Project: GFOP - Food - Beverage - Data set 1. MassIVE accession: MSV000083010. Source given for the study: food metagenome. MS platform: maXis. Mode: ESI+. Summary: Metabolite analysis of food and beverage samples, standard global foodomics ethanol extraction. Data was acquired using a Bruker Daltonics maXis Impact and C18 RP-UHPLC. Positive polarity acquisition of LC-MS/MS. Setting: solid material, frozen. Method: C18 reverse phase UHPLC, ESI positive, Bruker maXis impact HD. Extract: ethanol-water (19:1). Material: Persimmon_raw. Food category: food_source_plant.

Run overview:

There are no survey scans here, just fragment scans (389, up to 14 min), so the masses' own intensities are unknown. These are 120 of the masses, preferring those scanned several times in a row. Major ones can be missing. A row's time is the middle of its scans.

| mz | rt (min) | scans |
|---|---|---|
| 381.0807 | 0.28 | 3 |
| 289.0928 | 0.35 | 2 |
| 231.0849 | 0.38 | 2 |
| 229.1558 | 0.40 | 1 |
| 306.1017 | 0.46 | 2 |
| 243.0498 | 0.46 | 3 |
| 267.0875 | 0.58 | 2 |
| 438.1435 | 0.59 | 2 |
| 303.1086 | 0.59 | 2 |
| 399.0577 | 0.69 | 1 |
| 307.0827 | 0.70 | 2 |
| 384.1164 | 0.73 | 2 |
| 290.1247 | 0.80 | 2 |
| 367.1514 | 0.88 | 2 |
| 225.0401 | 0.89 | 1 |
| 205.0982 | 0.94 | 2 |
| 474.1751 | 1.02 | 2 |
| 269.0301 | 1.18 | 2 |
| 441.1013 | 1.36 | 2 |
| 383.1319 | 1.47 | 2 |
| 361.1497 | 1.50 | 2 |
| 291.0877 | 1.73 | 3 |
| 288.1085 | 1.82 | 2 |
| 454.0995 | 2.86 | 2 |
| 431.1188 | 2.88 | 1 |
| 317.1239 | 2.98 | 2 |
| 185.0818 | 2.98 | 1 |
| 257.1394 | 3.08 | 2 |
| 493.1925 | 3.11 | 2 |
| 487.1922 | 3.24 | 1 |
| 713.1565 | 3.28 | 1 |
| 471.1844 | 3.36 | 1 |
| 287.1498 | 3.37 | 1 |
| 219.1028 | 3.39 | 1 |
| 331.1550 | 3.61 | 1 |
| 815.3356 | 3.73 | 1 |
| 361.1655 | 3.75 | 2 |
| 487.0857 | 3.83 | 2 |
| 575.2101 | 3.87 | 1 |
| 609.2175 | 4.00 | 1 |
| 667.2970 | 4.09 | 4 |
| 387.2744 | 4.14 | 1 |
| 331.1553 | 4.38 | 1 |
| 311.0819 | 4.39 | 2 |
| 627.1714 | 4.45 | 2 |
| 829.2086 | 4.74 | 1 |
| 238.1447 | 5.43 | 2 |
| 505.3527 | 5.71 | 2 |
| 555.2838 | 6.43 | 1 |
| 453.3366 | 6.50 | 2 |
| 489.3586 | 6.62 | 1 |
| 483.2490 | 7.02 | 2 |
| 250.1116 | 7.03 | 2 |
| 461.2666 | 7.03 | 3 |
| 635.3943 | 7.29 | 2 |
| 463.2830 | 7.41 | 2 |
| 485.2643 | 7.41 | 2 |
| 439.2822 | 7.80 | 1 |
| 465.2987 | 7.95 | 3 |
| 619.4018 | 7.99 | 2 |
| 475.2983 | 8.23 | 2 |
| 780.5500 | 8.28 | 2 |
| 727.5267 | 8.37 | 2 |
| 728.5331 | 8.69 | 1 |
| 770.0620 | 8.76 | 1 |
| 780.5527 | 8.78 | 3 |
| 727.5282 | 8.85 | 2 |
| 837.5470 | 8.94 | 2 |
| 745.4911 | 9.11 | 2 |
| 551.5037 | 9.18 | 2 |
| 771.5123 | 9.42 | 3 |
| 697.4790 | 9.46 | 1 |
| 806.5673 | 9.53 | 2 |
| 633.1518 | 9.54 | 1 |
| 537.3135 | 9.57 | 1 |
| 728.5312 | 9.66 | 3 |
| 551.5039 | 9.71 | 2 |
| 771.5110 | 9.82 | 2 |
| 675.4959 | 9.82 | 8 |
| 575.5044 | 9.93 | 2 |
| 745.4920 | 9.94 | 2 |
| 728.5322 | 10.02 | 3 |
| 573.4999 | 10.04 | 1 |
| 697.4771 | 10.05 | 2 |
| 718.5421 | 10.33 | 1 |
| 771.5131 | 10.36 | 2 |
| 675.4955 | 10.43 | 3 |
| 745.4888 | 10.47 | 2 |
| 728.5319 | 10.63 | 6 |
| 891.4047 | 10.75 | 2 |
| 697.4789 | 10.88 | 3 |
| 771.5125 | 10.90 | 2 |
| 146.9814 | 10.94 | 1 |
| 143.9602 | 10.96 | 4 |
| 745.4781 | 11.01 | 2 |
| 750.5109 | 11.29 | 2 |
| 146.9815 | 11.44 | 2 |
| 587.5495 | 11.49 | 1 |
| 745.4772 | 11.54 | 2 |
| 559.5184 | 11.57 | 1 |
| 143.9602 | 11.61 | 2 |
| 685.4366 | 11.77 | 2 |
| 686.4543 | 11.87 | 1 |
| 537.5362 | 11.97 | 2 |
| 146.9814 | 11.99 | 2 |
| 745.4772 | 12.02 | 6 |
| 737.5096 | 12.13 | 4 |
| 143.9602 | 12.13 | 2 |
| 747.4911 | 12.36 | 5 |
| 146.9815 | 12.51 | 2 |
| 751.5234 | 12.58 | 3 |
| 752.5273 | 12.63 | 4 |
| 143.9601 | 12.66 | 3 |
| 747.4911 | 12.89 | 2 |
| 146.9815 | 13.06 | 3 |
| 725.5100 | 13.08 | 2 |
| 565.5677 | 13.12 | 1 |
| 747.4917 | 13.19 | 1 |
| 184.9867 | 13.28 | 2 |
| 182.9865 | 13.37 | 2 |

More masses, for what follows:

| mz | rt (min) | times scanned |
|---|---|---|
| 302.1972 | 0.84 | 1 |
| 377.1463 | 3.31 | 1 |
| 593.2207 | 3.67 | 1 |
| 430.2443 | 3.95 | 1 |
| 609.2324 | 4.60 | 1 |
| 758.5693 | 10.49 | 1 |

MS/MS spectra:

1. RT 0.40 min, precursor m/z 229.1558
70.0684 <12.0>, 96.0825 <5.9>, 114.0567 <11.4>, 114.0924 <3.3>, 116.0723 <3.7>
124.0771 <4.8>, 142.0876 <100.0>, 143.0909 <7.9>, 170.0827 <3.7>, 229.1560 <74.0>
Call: Tentatively Tmap, CC(C(=O)N1CCCC1C(=O)[O-])[N+](C)(C)C (C11H21N2O3, [M]+). Estimated probability 0.69.
Assigned peaks:
  96.0825 C6H10N+
  114.0567 C5H8NO2+
  124.0771 C7H10NO+
  142.0876 C7H12NO2+
  229.1560 precursor
Possible structures (probability):
  Tmap, CC(C(=O)N1CCCC1C(=O)[O-])[N+](C)(C)C as [M]+ 0.69
  C[N+](C)(C)CCC(=O)N1CCCC1C(=O)O as [M]+ (in silico) 0.03
  none of these 0.28

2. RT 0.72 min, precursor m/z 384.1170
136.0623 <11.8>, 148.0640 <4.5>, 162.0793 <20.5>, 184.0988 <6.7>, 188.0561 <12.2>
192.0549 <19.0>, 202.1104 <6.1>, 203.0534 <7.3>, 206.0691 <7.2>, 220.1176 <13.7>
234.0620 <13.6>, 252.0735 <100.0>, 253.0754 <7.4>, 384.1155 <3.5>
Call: [M+H]+ of S-N6-succinyladenosine (C14H17N5O8); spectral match. O=C(O)CC(Nc1ncnc2c1ncn2C1OC(CO)C(O)C1O)C(=O)O. (Purine nucleosides).
Assigned peaks:
  162.0793 C7H8N5+
  188.0561 C7H10NO5+
  192.0549 C9H8N2O3+•
  206.0691 C8H8N5O2+
  234.0620 C8H12NO7+
  384.1155 precursor

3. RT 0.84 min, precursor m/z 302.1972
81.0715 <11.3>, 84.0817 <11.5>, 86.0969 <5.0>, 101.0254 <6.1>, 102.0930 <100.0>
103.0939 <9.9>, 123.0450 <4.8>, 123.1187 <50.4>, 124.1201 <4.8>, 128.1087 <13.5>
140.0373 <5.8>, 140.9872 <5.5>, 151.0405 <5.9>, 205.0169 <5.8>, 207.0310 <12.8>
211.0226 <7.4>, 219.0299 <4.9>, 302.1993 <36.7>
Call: Tentatively CC1(C)CC(OC(=O)CCC(=O)O)CC(C)(C)N1CCO (C15H27NO5, [M+H]+). Estimated probability 0.63.
Assigned peaks:
  81.0715 C6H9+
  84.0817 C5H10N+
  86.0969 C5H12N+
  102.0930 C5H12NO+
  123.0450 C7H7O2+
  123.1187 C9H15+
  128.1087 C7H14NO+
  151.0405 C8H7O3+
  302.1993 precursor
Possible structures for C15H27NO5 [M+H]+ (probability):
  CC1(C)CC(OC(=O)CCC(=O)O)CC(C)(C)N1CCO 0.63
  CC1(C)CC(O)CC(C)(C)N1CCOC(=O)CCC(=O)O 0.05
  CCON1C(C)(C)CC(OC(=O)CCC(=O)O)CC1(C)C 0.04
  CC(O)N1C(C)(C)CC(OC(=O)CCC(=O)O)CC1(C)C 0.03
  none of these 0.25

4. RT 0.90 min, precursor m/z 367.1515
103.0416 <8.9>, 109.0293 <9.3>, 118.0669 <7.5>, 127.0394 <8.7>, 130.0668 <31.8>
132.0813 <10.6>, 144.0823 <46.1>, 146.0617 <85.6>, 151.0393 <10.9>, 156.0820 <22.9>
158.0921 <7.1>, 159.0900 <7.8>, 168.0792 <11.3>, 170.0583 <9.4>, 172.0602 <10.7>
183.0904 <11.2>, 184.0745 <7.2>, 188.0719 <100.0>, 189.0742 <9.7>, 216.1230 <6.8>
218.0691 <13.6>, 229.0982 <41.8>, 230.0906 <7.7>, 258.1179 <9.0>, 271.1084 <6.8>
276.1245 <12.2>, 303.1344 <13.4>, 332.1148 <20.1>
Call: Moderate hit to 1-beta-D-Glucopyranosyl-L-tryptophan, NC(Cc1cn(C2OC(CO)C(O)C(O)C2O)c2ccccc12)C(=O)O; C17H22N2O7 as [M+H]+. The formula is firmer than the structure. Belongs to Nucleosides, nucleotides, and analogues / Nucleoside and nucleotide analogues.
Assigned peaks:
  118.0669 C8H8N+
  130.0668 C9H8N+
  132.0813 C9H10N+
  144.0823 C10H10N+
  146.0617 C9H8NO+
  156.0820 C11H10N+
  168.0792 C9H12O3+•
  183.0904 C9H13NO3+•
  188.0719 C11H10NO2+
  218.0691 C8H12NO6+
  229.0982 C13H13N2O2+
  276.1245 C15H18NO4+
  303.1344 C16H19N2O4+
  332.1148 C17H18NO6+

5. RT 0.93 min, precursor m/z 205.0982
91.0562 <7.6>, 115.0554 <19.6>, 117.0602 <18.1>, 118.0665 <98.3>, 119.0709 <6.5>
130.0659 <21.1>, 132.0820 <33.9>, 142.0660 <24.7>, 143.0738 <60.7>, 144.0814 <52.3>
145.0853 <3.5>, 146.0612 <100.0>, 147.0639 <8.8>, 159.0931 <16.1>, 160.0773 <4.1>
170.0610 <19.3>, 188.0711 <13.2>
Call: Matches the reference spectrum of Tryptophan. Formula C11H12N2O2, ion [M+H]+, structure NC(Cc1c[nH]c2ccccc12)C(=O)O. Stereochemistry is not determined.
Assigned peaks:
  115.0554 C9H7+
  118.0665 C8H8N+
  130.0659 C9H8N+ indolylmethyl (quinolinium)
  132.0820 C9H10N+
  142.0660 C10H8N+
  143.0738 C10H9N+•
  144.0814 C10H10N+
  146.0612 C9H8NO+
  159.0931 C10H11N2+ tryptophan immonium
  170.0610 C11H8NO+
  188.0711 C11H10NO2+

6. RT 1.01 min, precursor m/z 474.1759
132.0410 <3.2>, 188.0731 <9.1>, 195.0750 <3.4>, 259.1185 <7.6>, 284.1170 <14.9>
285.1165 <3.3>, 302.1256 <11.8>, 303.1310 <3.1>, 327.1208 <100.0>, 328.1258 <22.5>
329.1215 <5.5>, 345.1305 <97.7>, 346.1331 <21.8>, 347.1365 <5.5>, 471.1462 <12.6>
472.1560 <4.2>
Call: Likely Folinic acid, Nc1nc(=O)c2c([nH]1)NCC(CNc1ccc(C(=O)NC(CCC(=O)O)C(=O)O)cc1)N2C=O (C20H23N7O7, [M+H]+). Estimated probability 0.74. Likely class: Carboxylic acids and derivatives.
Assigned peaks:
  188.0731 C11H10NO2+
  329.1215 C11H17N6O6+
  345.1305 C12H19N5O7+•
Possible structures for C20H23N7O7 [M+H]+ (probability):
  Folinic acid, Nc1nc(=O)c2c([nH]1)NCC(CNc1ccc(C(=O)NC(CCC(=O)O)C(=O)O)cc1)N2C=O 0.74
  CN1C(=O)c2nc(N)nc(=O)n2CC1CNc1ccc(C(=O)NC(CCC(=O)O)C(=O)O)cc1 0.05
  10-Formyltetrahydrofolate, Nc1nc2c(c(=O)[nH]1)NC(CN(C=O)c1ccc(C(=O)NC(CCC(=O)O)C(=O)O)cc1)CN2 0.03
  none of these 0.18

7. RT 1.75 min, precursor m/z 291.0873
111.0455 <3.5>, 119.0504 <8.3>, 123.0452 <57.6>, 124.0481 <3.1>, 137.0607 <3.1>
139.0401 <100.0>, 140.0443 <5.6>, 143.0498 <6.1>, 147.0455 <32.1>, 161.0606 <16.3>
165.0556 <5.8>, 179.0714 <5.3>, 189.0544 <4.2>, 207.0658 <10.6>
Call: C15H14O6, seen as [M+H]+. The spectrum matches epicatechin, Oc1cc(O)c2c(c1)OC(c1ccc(O)c(O)c1)C(O)C2 (MSI level 2). Alternative with the same formula: 3`,4,4`,5,7-Pentahydroxyflavan (Oc1cc(O)c2c(c1)OC(c1ccc(O)c(O)c1)CC2O).
Assigned peaks:
  111.0455 C6H7O2+
  119.0504 C8H7O+
  123.0452 C7H7O2+
  139.0401 C7H7O3+
  143.0498 C10H7O+
  147.0455 C9H7O2+
  161.0606 C10H9O2+
  165.0556 C9H9O3+
  179.0714 C10H11O3+
  207.0658 C11H11O4+

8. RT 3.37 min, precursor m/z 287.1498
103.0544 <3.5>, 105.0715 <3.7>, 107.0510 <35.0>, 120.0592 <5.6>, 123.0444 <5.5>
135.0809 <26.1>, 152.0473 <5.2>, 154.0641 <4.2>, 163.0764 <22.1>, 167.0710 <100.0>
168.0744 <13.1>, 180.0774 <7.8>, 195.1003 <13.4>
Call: Tentatively COc1cc(CCCO)cc(OC)c1OC(CO)CO (C14H22O6, [M+H]+). Estimated probability 0.65. Likely class: Benzene and substituted derivatives.
Assigned peaks:
  107.0510 C7H7O+
  123.0444 C7H7O2+
  135.0809 C9H11O+
  167.0710 C9H11O3+
Possible structures for C14H22O6 [M+H]+ (probability):
  COc1cc(CCCO)cc(OC)c1OC(CO)CO 0.65
  none of these 0.35

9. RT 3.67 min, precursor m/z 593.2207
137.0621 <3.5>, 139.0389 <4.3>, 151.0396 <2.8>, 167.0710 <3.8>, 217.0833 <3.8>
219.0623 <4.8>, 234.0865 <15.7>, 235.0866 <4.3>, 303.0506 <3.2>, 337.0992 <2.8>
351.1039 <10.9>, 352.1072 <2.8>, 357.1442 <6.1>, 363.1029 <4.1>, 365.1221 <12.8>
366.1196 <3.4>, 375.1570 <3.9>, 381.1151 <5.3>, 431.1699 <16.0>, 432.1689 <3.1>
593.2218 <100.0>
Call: Tentatively COc1cc(C(O)C(CO)Oc2c(OC)cc(CCCO)cc2OC)ccc1OC1OC(CO)C(O)C(O)C1O or a related isomer (C27H38O13, [M+Na]+). Estimated probability 0.52. Likely class: Lignan glycosides.
Assigned peaks:
  139.0389 C7H7O3+
  151.0396 C8H7O3+
  167.0710 C9H11O3+
  234.0865 C11H15NaO4+•
  337.0992 C9H21O13+
  357.1442 C13H25O11+
  365.1221 C16H22NaO8+
  366.1196 C14H22O11+•
  431.1699 C21H28NaO8+
  432.1689 C19H28O11+•
  593.2218 precursor
Possible structures for C27H38O13 [M+Na]+ (probability):
  COc1cc(C(O)C(CO)Oc2c(OC)cc(CCCO)cc2OC)ccc1OC1OC(CO)C(O)C(O)C1O 0.43
  none of these 0.57

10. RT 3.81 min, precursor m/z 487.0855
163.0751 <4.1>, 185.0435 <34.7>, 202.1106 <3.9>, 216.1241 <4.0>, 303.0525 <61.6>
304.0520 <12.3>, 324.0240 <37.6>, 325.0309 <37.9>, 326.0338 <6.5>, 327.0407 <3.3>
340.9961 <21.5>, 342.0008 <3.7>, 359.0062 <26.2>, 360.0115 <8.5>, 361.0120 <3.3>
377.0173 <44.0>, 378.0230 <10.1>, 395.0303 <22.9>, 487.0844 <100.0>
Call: Hyperoside, O=c1c(OC2OC(CO)C(O)C(O)C2O)c(-c2ccc(O)c(O)c2)oc2cc(O)cc(O)c12 or a close isomer (C21H20O12, [M+Na]+). Estimated probability 0.94. Likely class: Flavonoids.
Assigned peaks:
  163.0751 C8H12NaO2+
  185.0435 C6H10NaO5+
  303.0525 C15H11O7+
  377.0173 C16H9O11+
  395.0303 C16H11O12+
  487.0844 precursor
Possible structures for C21H20O12 [M+Na]+ (probability):
  Hyperoside, O=c1c(OC2OC(CO)C(O)C(O)C2O)c(-c2ccc(O)c(O)c2)oc2cc(O)cc(O)c12 0.40
  Spiraeoside, O=c1c(O)c(-c2ccc(OC3OC(CO)C(O)C(O)C3O)c(O)c2)oc2cc(O)cc(O)c12 0.04
  none of these 0.56

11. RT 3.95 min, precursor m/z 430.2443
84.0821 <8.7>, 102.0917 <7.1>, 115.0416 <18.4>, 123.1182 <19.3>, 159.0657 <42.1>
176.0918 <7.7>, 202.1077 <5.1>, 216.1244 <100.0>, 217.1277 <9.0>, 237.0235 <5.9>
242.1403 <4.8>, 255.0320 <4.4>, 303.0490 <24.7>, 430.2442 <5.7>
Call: Likely COC(=O)CCC(=O)OCCN1C(C)(C)CC(OC(=O)CCC(=O)OC)CC1(C)C (C21H35NO8, [M+H]+). Estimated probability 0.77. Likely class: Carboxylic acids and derivatives.
Assigned peaks:
  84.0821 C5H10N+ tetrahydropyridinium (piperidine type)
  102.0917 C5H12NO+
  115.0416 C8H5N+•
  123.1182 C9H15+
  159.0657 C7H11O4+
  176.0918 C7H14NO4+
  202.1077 C9H16NO4+
  216.1244 C10H18NO4+
  242.1403 C12H20NO4+
  430.2442 precursor
Possible structures for C21H35NO8 [M+H]+ (probability):
  COC(=O)CCC(=O)OCCN1C(C)(C)CC(OC(=O)CCC(=O)OC)CC1(C)C 0.77
  none of these 0.23

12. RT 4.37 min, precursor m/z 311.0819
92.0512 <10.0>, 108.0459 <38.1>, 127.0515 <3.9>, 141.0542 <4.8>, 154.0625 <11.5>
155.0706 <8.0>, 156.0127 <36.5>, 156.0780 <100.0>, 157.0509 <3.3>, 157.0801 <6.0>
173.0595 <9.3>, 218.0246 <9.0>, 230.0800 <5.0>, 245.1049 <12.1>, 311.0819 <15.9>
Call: Likely Sulfadimethoxine, COc1cc(NS(=O)(=O)c2ccc(N)cc2)nc(OC)n1 (C12H14N4O4S, [M+H]+). Estimated probability 0.79.
Assigned peaks:
  92.0512 C6H6N+
  108.0459 C6H6NO+
  154.0625 C6H8N3O2+
  155.0706 C8H11O3+
  156.0127 C6H6NO2S+
  156.0780 C6H10N3O2+
  218.0246 C6H8N3O4S+
  245.1049 C12H13N4O2+
  311.0819 precursor
Possible structures for C12H14N4O4S [M+H]+ (probability):
  Sulfadimethoxine, COc1cc(NS(=O)(=O)c2ccc(N)cc2)nc(OC)n1 0.79
  sulphamoprine, COc1cc(OC)nc(NS(=O)(=O)c2ccc(N)cc2)n1 0.09
  Sulfadoxine, COc1ncnc(NS(=O)(=O)c2ccc(N)cc2)c1OC 0.05
  none of these 0.07

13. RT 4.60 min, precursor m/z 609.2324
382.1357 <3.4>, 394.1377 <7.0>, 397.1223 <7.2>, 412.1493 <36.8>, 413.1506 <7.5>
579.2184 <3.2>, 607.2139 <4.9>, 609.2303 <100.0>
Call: Tentatively COc1cc(CC2COC(c3cc(OC)c(OC(CO)C(O)c4ccc(O)c(OC)c4)c(OC)c3)C2CO)ccc1O or a related isomer (C31H38O11, [M+Na]+). A better scan would help confirm this. Estimated probability 0.51.
Possible structures for C31H38O11 [M+Na]+ (probability):
  COc1cc(CC2COC(c3cc(OC)c(OC(CO)C(O)c4ccc(O)c(OC)c4)c(OC)c3)C2CO)ccc1O 0.21
  COc1cc(C(O)C(CO)Oc2c(OC)cc(C3Oc4c(OC)cc(CCCO)cc4C3CO)cc2OC)ccc1O 0.19
  none of these 0.60

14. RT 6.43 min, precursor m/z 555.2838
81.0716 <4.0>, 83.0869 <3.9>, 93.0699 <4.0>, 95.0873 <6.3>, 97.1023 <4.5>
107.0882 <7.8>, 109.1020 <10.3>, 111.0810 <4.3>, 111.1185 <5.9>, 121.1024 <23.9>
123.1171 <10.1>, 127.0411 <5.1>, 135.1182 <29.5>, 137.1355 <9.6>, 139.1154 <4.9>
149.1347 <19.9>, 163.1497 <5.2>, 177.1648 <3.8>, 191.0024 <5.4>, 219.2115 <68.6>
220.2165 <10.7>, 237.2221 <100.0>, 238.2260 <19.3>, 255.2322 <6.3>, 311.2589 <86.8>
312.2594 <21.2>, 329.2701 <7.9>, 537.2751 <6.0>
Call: Tentatively the lipid SQMG 16:1 (C25H46O11S, [M+H]+). Estimated probability 0.68.
Assigned peaks:
  81.0716 C6H9+
  95.0873 C7H11+
  97.1023 C7H13+
  109.1020 C8H13+
  111.0810 C7H11O+
  111.1185 C8H15+
  121.1024 C9H13+
  123.1171 C9H15+
  135.1182 C10H15+
  149.1347 C11H17+
  163.1497 C12H19+
  191.0024 C6H7O5S+
  219.2115 C16H27+
  237.2221 C16H29O+
  255.2322 C16H31O2+
  311.2589 C19H35O3+
  329.2701 C19H37O4+
  537.2751 C25H45O10S+

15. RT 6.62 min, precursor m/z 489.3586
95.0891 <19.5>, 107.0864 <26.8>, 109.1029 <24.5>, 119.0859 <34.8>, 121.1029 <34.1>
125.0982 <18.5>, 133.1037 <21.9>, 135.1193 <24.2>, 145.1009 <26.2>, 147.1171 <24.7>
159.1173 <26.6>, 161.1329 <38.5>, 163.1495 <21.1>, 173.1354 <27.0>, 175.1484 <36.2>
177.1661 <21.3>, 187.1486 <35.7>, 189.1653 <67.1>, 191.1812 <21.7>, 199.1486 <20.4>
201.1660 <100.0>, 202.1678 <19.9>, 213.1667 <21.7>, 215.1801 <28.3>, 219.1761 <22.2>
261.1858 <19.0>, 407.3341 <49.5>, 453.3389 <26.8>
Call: Likely euscaphic acid, CC1CCC2(C(=O)O)CCC3(C)C(=CCC4C5(C)CC(O)C(O)C(C)(C)C5CCC43C)C2C1(C)O or a close isomer (C30H48O5, [M+H]+). Estimated probability 0.89. Likely class: Prenol lipids.
Assigned peaks:
  107.0864 C8H11+
  109.1029 C8H13+
  119.0859 C9H11+
  121.1029 C9H13+
  147.1171 C11H15+
  159.1173 C12H15+
  161.1329 C12H17+
  163.1495 C12H19+
  175.1484 C13H19+
  177.1661 C13H21+
  187.1486 C14H19+
  189.1653 C14H21+
  191.1812 C14H23+
  199.1486 C15H19+
  201.1660 C15H21+
  213.1667 C16H21+
  215.1801 C16H23+
  219.1761 C15H23O+
  261.1858 C17H25O2+
  407.3341 C29H43O+
  453.3389 C30H45O3+
Possible structures for C30H48O5 [M+H]+ (probability):
  euscaphic acid, CC1CCC2(C(=O)O)CCC3(C)C(=CCC4C5(C)CC(O)C(O)C(C)(C)C5CCC43C)C2C1(C)O 0.30
  arjunic acid, CC1(C)CCC2(C(=O)O)CCC3(C)C(=CCC4C5(C)CC(O)C(O)C(C)(C)C5CCC43C)C2C1O 0.07
  CC(C(=O)O)C1(O)CCC2C3=CCC4C5(C)CC(O)C(O)C(C)(C)C5CCC4(C)C3(C)CCC21C 0.04
  CC1(C)CCC2(C(=O)O)CCC3(C)C(=CCC4C5(C)CC(O)C(O)C(C)(C)C5CCC43C)C2(O)C1 0.04
  none of these 0.55

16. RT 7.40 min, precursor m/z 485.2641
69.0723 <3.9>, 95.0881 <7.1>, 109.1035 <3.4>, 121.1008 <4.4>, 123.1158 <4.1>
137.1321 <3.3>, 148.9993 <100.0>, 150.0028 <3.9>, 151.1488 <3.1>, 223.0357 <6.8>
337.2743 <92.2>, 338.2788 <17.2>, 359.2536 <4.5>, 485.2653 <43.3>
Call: Tentatively CCCCCC=CCC=CCCCCCCCC(=O)OCC(O)COP(=O)(O)OCC or a related isomer (C23H43O7P, [M+Na]+). Estimated probability 0.52. Likely class: Glycerophospholipids.
Assigned peaks:
  148.9993 C2H7NaO4P+
  223.0357 C5H13NaO6P+
  485.2653 precursor
Possible structures for C23H43O7P [M+Na]+ (probability):
  CCCCCC=CCC=CCCCCCCCC(=O)OCC(O)COP(=O)(O)OCC 0.35
  CCCCCC=CCC=CCCCCCCCC(=O)OCC(O)COP(=O)(OC)OC (in silico) 0.07
  none of these 0.58

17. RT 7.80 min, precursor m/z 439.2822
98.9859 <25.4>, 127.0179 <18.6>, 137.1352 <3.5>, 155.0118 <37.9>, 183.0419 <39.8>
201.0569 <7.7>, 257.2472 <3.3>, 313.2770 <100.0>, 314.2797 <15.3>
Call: Tentatively CCCCCCCCCCCCCCCC(=O)OCC(O)COP(=O)(O)OCC or a related isomer (C21H43O7P, [M+H]+). Estimated probability 0.69.
Assigned peaks:
  98.9859 H4O4P+
  155.0118 C3H8O5P+
  183.0419 C5H12O5P+
  313.2770 C19H37O3+

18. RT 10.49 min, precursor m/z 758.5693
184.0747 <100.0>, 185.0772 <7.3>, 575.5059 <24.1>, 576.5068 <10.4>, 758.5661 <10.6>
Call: phosphatidylcholine; PC 34:2; C42H80NO8P; [M+H]+. Sum composition; the individual chains are not resolved.
Assigned peaks:
  184.0747 C5H15NO4P+
  575.5059 C37H67O4+
  758.5661 precursor

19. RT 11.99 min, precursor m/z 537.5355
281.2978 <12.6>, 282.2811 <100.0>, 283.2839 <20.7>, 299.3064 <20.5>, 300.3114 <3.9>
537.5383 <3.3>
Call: Tentatively N-[2-(hexadecanoylamino)ethyl]hexadecanamide, CCCCCCCCCCCCCCCC(=O)NCCNC(=O)CCCCCCCCCCCCCCC or a related isomer (C34H68N2O2, [M+H]+). Estimated probability 0.68.
Assigned peaks:
  281.2978 C18H37N2+
  282.2811 C18H36NO+
  299.3064 C18H39N2O+
  537.5383 precursor

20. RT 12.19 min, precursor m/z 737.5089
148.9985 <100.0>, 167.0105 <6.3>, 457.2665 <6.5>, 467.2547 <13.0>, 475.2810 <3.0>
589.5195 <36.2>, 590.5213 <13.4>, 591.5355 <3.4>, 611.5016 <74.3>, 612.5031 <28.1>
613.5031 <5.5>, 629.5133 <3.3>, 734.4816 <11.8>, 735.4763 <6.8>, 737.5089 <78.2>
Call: Tentatively CCCCCC=CCC=CCCCCCCCCCCCC(=O)OC(COC(=O)CCCCCCCCCCCC)COP(=O)(O)OCC or a related isomer (C40H75O8P, [M+Na]+). Estimated probability 0.53. Likely class: Glycerophospholipids.
Assigned peaks:
  148.9985 C2H7NaO4P+
  467.2547 C23H41NaO6P+
  737.5089 precursor

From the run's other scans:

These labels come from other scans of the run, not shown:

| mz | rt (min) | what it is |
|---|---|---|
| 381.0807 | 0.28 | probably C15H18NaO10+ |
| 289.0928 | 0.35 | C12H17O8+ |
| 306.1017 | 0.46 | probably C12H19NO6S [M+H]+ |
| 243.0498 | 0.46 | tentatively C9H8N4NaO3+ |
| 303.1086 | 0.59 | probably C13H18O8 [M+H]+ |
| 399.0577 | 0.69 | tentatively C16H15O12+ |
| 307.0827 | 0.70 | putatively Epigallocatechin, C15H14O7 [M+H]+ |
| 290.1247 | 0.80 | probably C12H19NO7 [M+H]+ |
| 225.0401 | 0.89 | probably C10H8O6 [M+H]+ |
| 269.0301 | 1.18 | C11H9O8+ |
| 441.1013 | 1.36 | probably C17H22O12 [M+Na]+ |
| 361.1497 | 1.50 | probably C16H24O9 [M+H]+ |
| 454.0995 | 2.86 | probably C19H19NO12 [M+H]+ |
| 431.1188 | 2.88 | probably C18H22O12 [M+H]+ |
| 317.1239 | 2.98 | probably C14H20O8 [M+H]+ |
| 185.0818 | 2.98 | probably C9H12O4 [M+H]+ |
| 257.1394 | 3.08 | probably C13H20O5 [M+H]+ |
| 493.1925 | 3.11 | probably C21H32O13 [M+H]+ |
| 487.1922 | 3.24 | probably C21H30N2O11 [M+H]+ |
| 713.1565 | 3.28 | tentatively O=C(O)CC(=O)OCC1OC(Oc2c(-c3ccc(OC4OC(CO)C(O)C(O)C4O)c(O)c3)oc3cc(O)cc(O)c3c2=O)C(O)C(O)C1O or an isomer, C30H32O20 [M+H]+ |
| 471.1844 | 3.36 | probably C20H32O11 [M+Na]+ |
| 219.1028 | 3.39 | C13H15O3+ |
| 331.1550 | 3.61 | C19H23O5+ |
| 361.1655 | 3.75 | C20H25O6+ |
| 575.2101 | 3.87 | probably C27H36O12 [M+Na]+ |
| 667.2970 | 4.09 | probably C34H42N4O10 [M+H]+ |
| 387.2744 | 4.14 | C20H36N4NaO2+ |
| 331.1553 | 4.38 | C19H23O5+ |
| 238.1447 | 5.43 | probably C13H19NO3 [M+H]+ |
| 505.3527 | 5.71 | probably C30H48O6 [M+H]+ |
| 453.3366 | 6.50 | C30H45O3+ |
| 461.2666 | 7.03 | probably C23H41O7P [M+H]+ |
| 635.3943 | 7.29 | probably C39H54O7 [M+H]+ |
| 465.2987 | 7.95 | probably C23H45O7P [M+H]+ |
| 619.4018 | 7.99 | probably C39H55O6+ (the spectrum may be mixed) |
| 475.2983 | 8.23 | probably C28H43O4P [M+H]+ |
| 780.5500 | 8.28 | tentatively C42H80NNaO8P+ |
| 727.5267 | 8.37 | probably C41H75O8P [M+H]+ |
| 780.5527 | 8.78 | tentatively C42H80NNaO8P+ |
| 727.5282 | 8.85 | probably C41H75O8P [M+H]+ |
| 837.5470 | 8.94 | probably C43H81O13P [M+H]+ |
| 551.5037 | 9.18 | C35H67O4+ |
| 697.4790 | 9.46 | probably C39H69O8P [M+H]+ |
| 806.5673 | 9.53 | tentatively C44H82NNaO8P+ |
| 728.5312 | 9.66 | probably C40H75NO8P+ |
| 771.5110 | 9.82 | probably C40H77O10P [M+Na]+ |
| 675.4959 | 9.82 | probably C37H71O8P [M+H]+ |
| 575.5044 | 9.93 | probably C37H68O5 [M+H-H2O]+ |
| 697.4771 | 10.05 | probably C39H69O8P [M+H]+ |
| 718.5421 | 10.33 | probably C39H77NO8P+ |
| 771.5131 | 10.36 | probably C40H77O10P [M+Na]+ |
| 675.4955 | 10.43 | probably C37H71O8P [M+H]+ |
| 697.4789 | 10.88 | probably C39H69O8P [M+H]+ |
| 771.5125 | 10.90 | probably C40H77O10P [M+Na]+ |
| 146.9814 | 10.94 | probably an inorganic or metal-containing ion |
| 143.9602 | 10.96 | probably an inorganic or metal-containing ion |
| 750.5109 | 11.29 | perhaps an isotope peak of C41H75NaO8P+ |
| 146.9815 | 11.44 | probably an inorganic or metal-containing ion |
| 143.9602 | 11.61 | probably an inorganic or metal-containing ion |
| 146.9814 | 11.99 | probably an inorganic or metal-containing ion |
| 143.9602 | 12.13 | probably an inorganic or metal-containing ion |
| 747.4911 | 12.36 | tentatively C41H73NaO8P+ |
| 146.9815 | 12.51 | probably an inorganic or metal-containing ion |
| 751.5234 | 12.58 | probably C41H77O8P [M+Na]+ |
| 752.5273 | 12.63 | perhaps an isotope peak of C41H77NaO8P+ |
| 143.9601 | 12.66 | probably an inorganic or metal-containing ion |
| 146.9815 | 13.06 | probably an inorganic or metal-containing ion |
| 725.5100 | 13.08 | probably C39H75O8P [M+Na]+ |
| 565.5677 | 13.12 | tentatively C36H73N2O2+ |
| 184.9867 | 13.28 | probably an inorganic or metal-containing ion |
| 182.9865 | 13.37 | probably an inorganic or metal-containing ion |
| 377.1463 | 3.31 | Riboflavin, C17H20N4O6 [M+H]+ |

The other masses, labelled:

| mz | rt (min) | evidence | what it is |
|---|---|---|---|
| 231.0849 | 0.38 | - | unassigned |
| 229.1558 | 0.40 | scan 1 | tentatively Tmap, C11H21N2O3 [M]+ |
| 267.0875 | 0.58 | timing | probably [M+H-2H2O]+ of the molecule that gives 303.1086 (C13H18O8) |
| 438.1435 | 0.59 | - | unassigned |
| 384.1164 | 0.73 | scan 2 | putatively S-N6-succinyladenosine, C14H17N5O8 [M+H]+ |
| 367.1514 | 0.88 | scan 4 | tentatively 1-beta-D-Glucopyranosyl-L-tryptophan or an isomer, C17H22N2O7 [M+H]+ |
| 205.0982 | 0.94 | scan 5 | putatively Tryptophan, C11H12N2O2 [M+H]+ |
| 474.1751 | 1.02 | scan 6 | likely Folinic acid, C20H23N7O7 [M+H]+ |
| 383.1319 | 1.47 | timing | probably [M+Na]+ of the molecule that gives 361.1497 (C16H24O9) |
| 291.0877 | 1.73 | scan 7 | putatively epicatechin or an isomer, C15H14O6 [M+H]+ |
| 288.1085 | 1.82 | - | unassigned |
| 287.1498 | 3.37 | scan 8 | tentatively COc1cc(CCCO)cc(OC)c1OC(CO)CO, C14H22O6 [M+H]+ |
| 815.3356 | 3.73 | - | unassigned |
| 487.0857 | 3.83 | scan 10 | Hyperoside or an isomer, C21H20O12 [M+Na]+ |
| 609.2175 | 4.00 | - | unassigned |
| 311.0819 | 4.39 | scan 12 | likely Sulfadimethoxine, C12H14N4O4S [M+H]+, often an added standard |
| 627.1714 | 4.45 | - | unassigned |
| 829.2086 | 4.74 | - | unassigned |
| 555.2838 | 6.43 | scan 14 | tentatively SQMG 16:1, C25H46O11S [M+H]+ |
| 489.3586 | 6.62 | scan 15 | likely euscaphic acid or an isomer, C30H48O5 [M+H]+ |
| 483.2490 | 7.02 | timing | probably [M+Na]+ of the molecule that gives 461.2666 (C23H41O7P) |
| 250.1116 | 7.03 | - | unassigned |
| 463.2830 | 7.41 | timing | probably [M+H]+ of the molecule that gives 485.2643 (tentatively CCCCCC=CCC=CCCCCCCCC(=O)OCC(O)COP(=O)(O)OCC or an isomer) |
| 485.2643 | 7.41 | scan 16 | tentatively CCCCCC=CCC=CCCCCCCCC(=O)OCC(O)COP(=O)(O)OCC or an isomer, C23H43O7P [M+Na]+ |
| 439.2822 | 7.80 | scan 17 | tentatively CCCCCCCCCCCCCCCC(=O)OCC(O)COP(=O)(O)OCC or an isomer, C21H43O7P [M+H]+ |
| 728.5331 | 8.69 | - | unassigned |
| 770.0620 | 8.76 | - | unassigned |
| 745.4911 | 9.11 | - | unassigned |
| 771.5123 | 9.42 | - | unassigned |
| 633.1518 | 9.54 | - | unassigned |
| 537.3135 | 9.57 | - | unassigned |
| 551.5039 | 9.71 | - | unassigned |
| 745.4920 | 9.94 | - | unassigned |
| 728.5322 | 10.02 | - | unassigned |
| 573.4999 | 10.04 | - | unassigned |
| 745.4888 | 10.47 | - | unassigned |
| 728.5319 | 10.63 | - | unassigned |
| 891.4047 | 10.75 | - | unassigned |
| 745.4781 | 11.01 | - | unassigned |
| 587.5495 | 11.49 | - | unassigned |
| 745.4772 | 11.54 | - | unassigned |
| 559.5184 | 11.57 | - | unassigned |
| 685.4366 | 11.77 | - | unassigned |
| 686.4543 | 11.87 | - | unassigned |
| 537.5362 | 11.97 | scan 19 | tentatively N-[2-(hexadecanoylamino)ethyl]hexadecanamide or an isomer, C34H68N2O2 [M+H]+, usually a lab contaminant |
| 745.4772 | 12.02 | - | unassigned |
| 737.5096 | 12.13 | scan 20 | tentatively CCCCCC=CCC=CCCCCCCCCCCCC(=O)OC(COC(=O)CCCCCCCCCCCC)COP(=O)(O)OCC or an isomer, C40H75O8P [M+Na]+ |
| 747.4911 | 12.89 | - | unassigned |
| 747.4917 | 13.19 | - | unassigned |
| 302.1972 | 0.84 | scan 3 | tentatively CC1(C)CC(OC(=O)CCC(=O)O)CC(C)(C)N1CCO, C15H27NO5 [M+H]+, usually a lab contaminant |
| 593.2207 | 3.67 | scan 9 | tentatively COc1cc(C(O)C(CO)Oc2c(OC)cc(CCCO)cc2OC)ccc1OC1OC(CO)C(O)C(O)C1O or an isomer, C27H38O13 [M+Na]+ |
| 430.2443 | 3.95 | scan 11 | likely COC(=O)CCC(=O)OCCN1C(C)(C)CC(OC(=O)CCC(=O)OC)CC1(C)C, C21H35NO8 [M+H]+, usually a lab contaminant |
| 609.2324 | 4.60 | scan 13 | tentatively COc1cc(CC2COC(c3cc(OC)c(OC(CO)C(O)c4ccc(O)c(OC)c4)c(OC)c3)C2CO)ccc1O or an isomer, C31H38O11 [M+Na]+ |
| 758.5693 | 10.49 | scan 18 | PC 34:2, C42H80NO8P [M+H]+ |

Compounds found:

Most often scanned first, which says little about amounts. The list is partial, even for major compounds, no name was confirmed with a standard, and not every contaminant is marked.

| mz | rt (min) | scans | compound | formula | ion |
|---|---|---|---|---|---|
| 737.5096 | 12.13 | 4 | tentatively CCCCCC=CCC=CCCCCCCCCCCCC(=O)OC(COC(=O)CCCCCCCCCCCC)COP(=O)(O)OCC or an isomer | C40H75O8P | [M+Na]+ |
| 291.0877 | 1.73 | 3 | putatively epicatechin or an isomer | C15H14O6 | [M+H]+ |
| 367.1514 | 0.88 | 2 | tentatively 1-beta-D-Glucopyranosyl-L-tryptophan or an isomer | C17H22N2O7 | [M+H]+ |
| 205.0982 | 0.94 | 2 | putatively Tryptophan | C11H12N2O2 | [M+H]+ |
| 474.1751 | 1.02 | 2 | likely Folinic acid | C20H23N7O7 | [M+H]+ |
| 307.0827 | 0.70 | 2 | putatively Epigallocatechin | C15H14O7 | [M+H]+ |
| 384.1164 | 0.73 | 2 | putatively S-N6-succinyladenosine | C14H17N5O8 | [M+H]+ |
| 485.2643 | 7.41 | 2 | tentatively CCCCCC=CCC=CCCCCCCCC(=O)OCC(O)COP(=O)(O)OCC or an isomer | C23H43O7P | [M+Na]+ |
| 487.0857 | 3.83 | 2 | Hyperoside or an isomer | C21H20O12 | [M+Na]+ |
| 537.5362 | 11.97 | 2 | tentatively N-[2-(hexadecanoylamino)ethyl]hexadecanamide or an isomer, usually a lab contaminant | C34H68N2O2 | [M+H]+ |
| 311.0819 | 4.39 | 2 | likely Sulfadimethoxine, often an added standard | C12H14N4O4S | [M+H]+ |
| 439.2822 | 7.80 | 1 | tentatively CCCCCCCCCCCCCCCC(=O)OCC(O)COP(=O)(O)OCC or an isomer | C21H43O7P | [M+H]+ |
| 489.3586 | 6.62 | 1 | likely euscaphic acid or an isomer | C30H48O5 | [M+H]+ |
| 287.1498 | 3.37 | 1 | tentatively COc1cc(CCCO)cc(OC)c1OC(CO)CO | C14H22O6 | [M+H]+ |
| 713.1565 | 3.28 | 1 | tentatively O=C(O)CC(=O)OCC1OC(Oc2c(-c3ccc(OC4OC(CO)C(O)C(O)C4O)c(O)c3)oc3cc(O)cc(O)c3c2=O)C(O)C(O)C1O or an isomer | C30H32O20 | [M+H]+ |
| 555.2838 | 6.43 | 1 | tentatively SQMG 16:1 | C25H46O11S | [M+H]+ |
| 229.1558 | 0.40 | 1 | tentatively Tmap | C11H21N2O3 | [M]+ |
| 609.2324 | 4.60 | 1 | tentatively COc1cc(CC2COC(c3cc(OC)c(OC(CO)C(O)c4ccc(O)c(OC)c4)c(OC)c3)C2CO)ccc1O or an isomer | C31H38O11 | [M+Na]+ |
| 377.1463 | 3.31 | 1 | Riboflavin | C17H20N4O6 | [M+H]+ |
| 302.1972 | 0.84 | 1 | tentatively CC1(C)CC(OC(=O)CCC(=O)O)CC(C)(C)N1CCO, usually a lab contaminant | C15H27NO5 | [M+H]+ |
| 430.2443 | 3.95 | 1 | likely COC(=O)CCC(=O)OCCN1C(C)(C)CC(OC(=O)CCC(=O)OC)CC1(C)C, usually a lab contaminant | C21H35NO8 | [M+H]+ |
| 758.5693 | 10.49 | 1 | PC 34:2 | C42H80NO8P | [M+H]+ |
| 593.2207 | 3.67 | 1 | tentatively COc1cc(C(O)C(CO)Oc2c(OC)cc(CCCO)cc2OC)ccc1OC1OC(CO)C(O)C(O)C1O or an isomer | C27H38O13 | [M+Na]+ |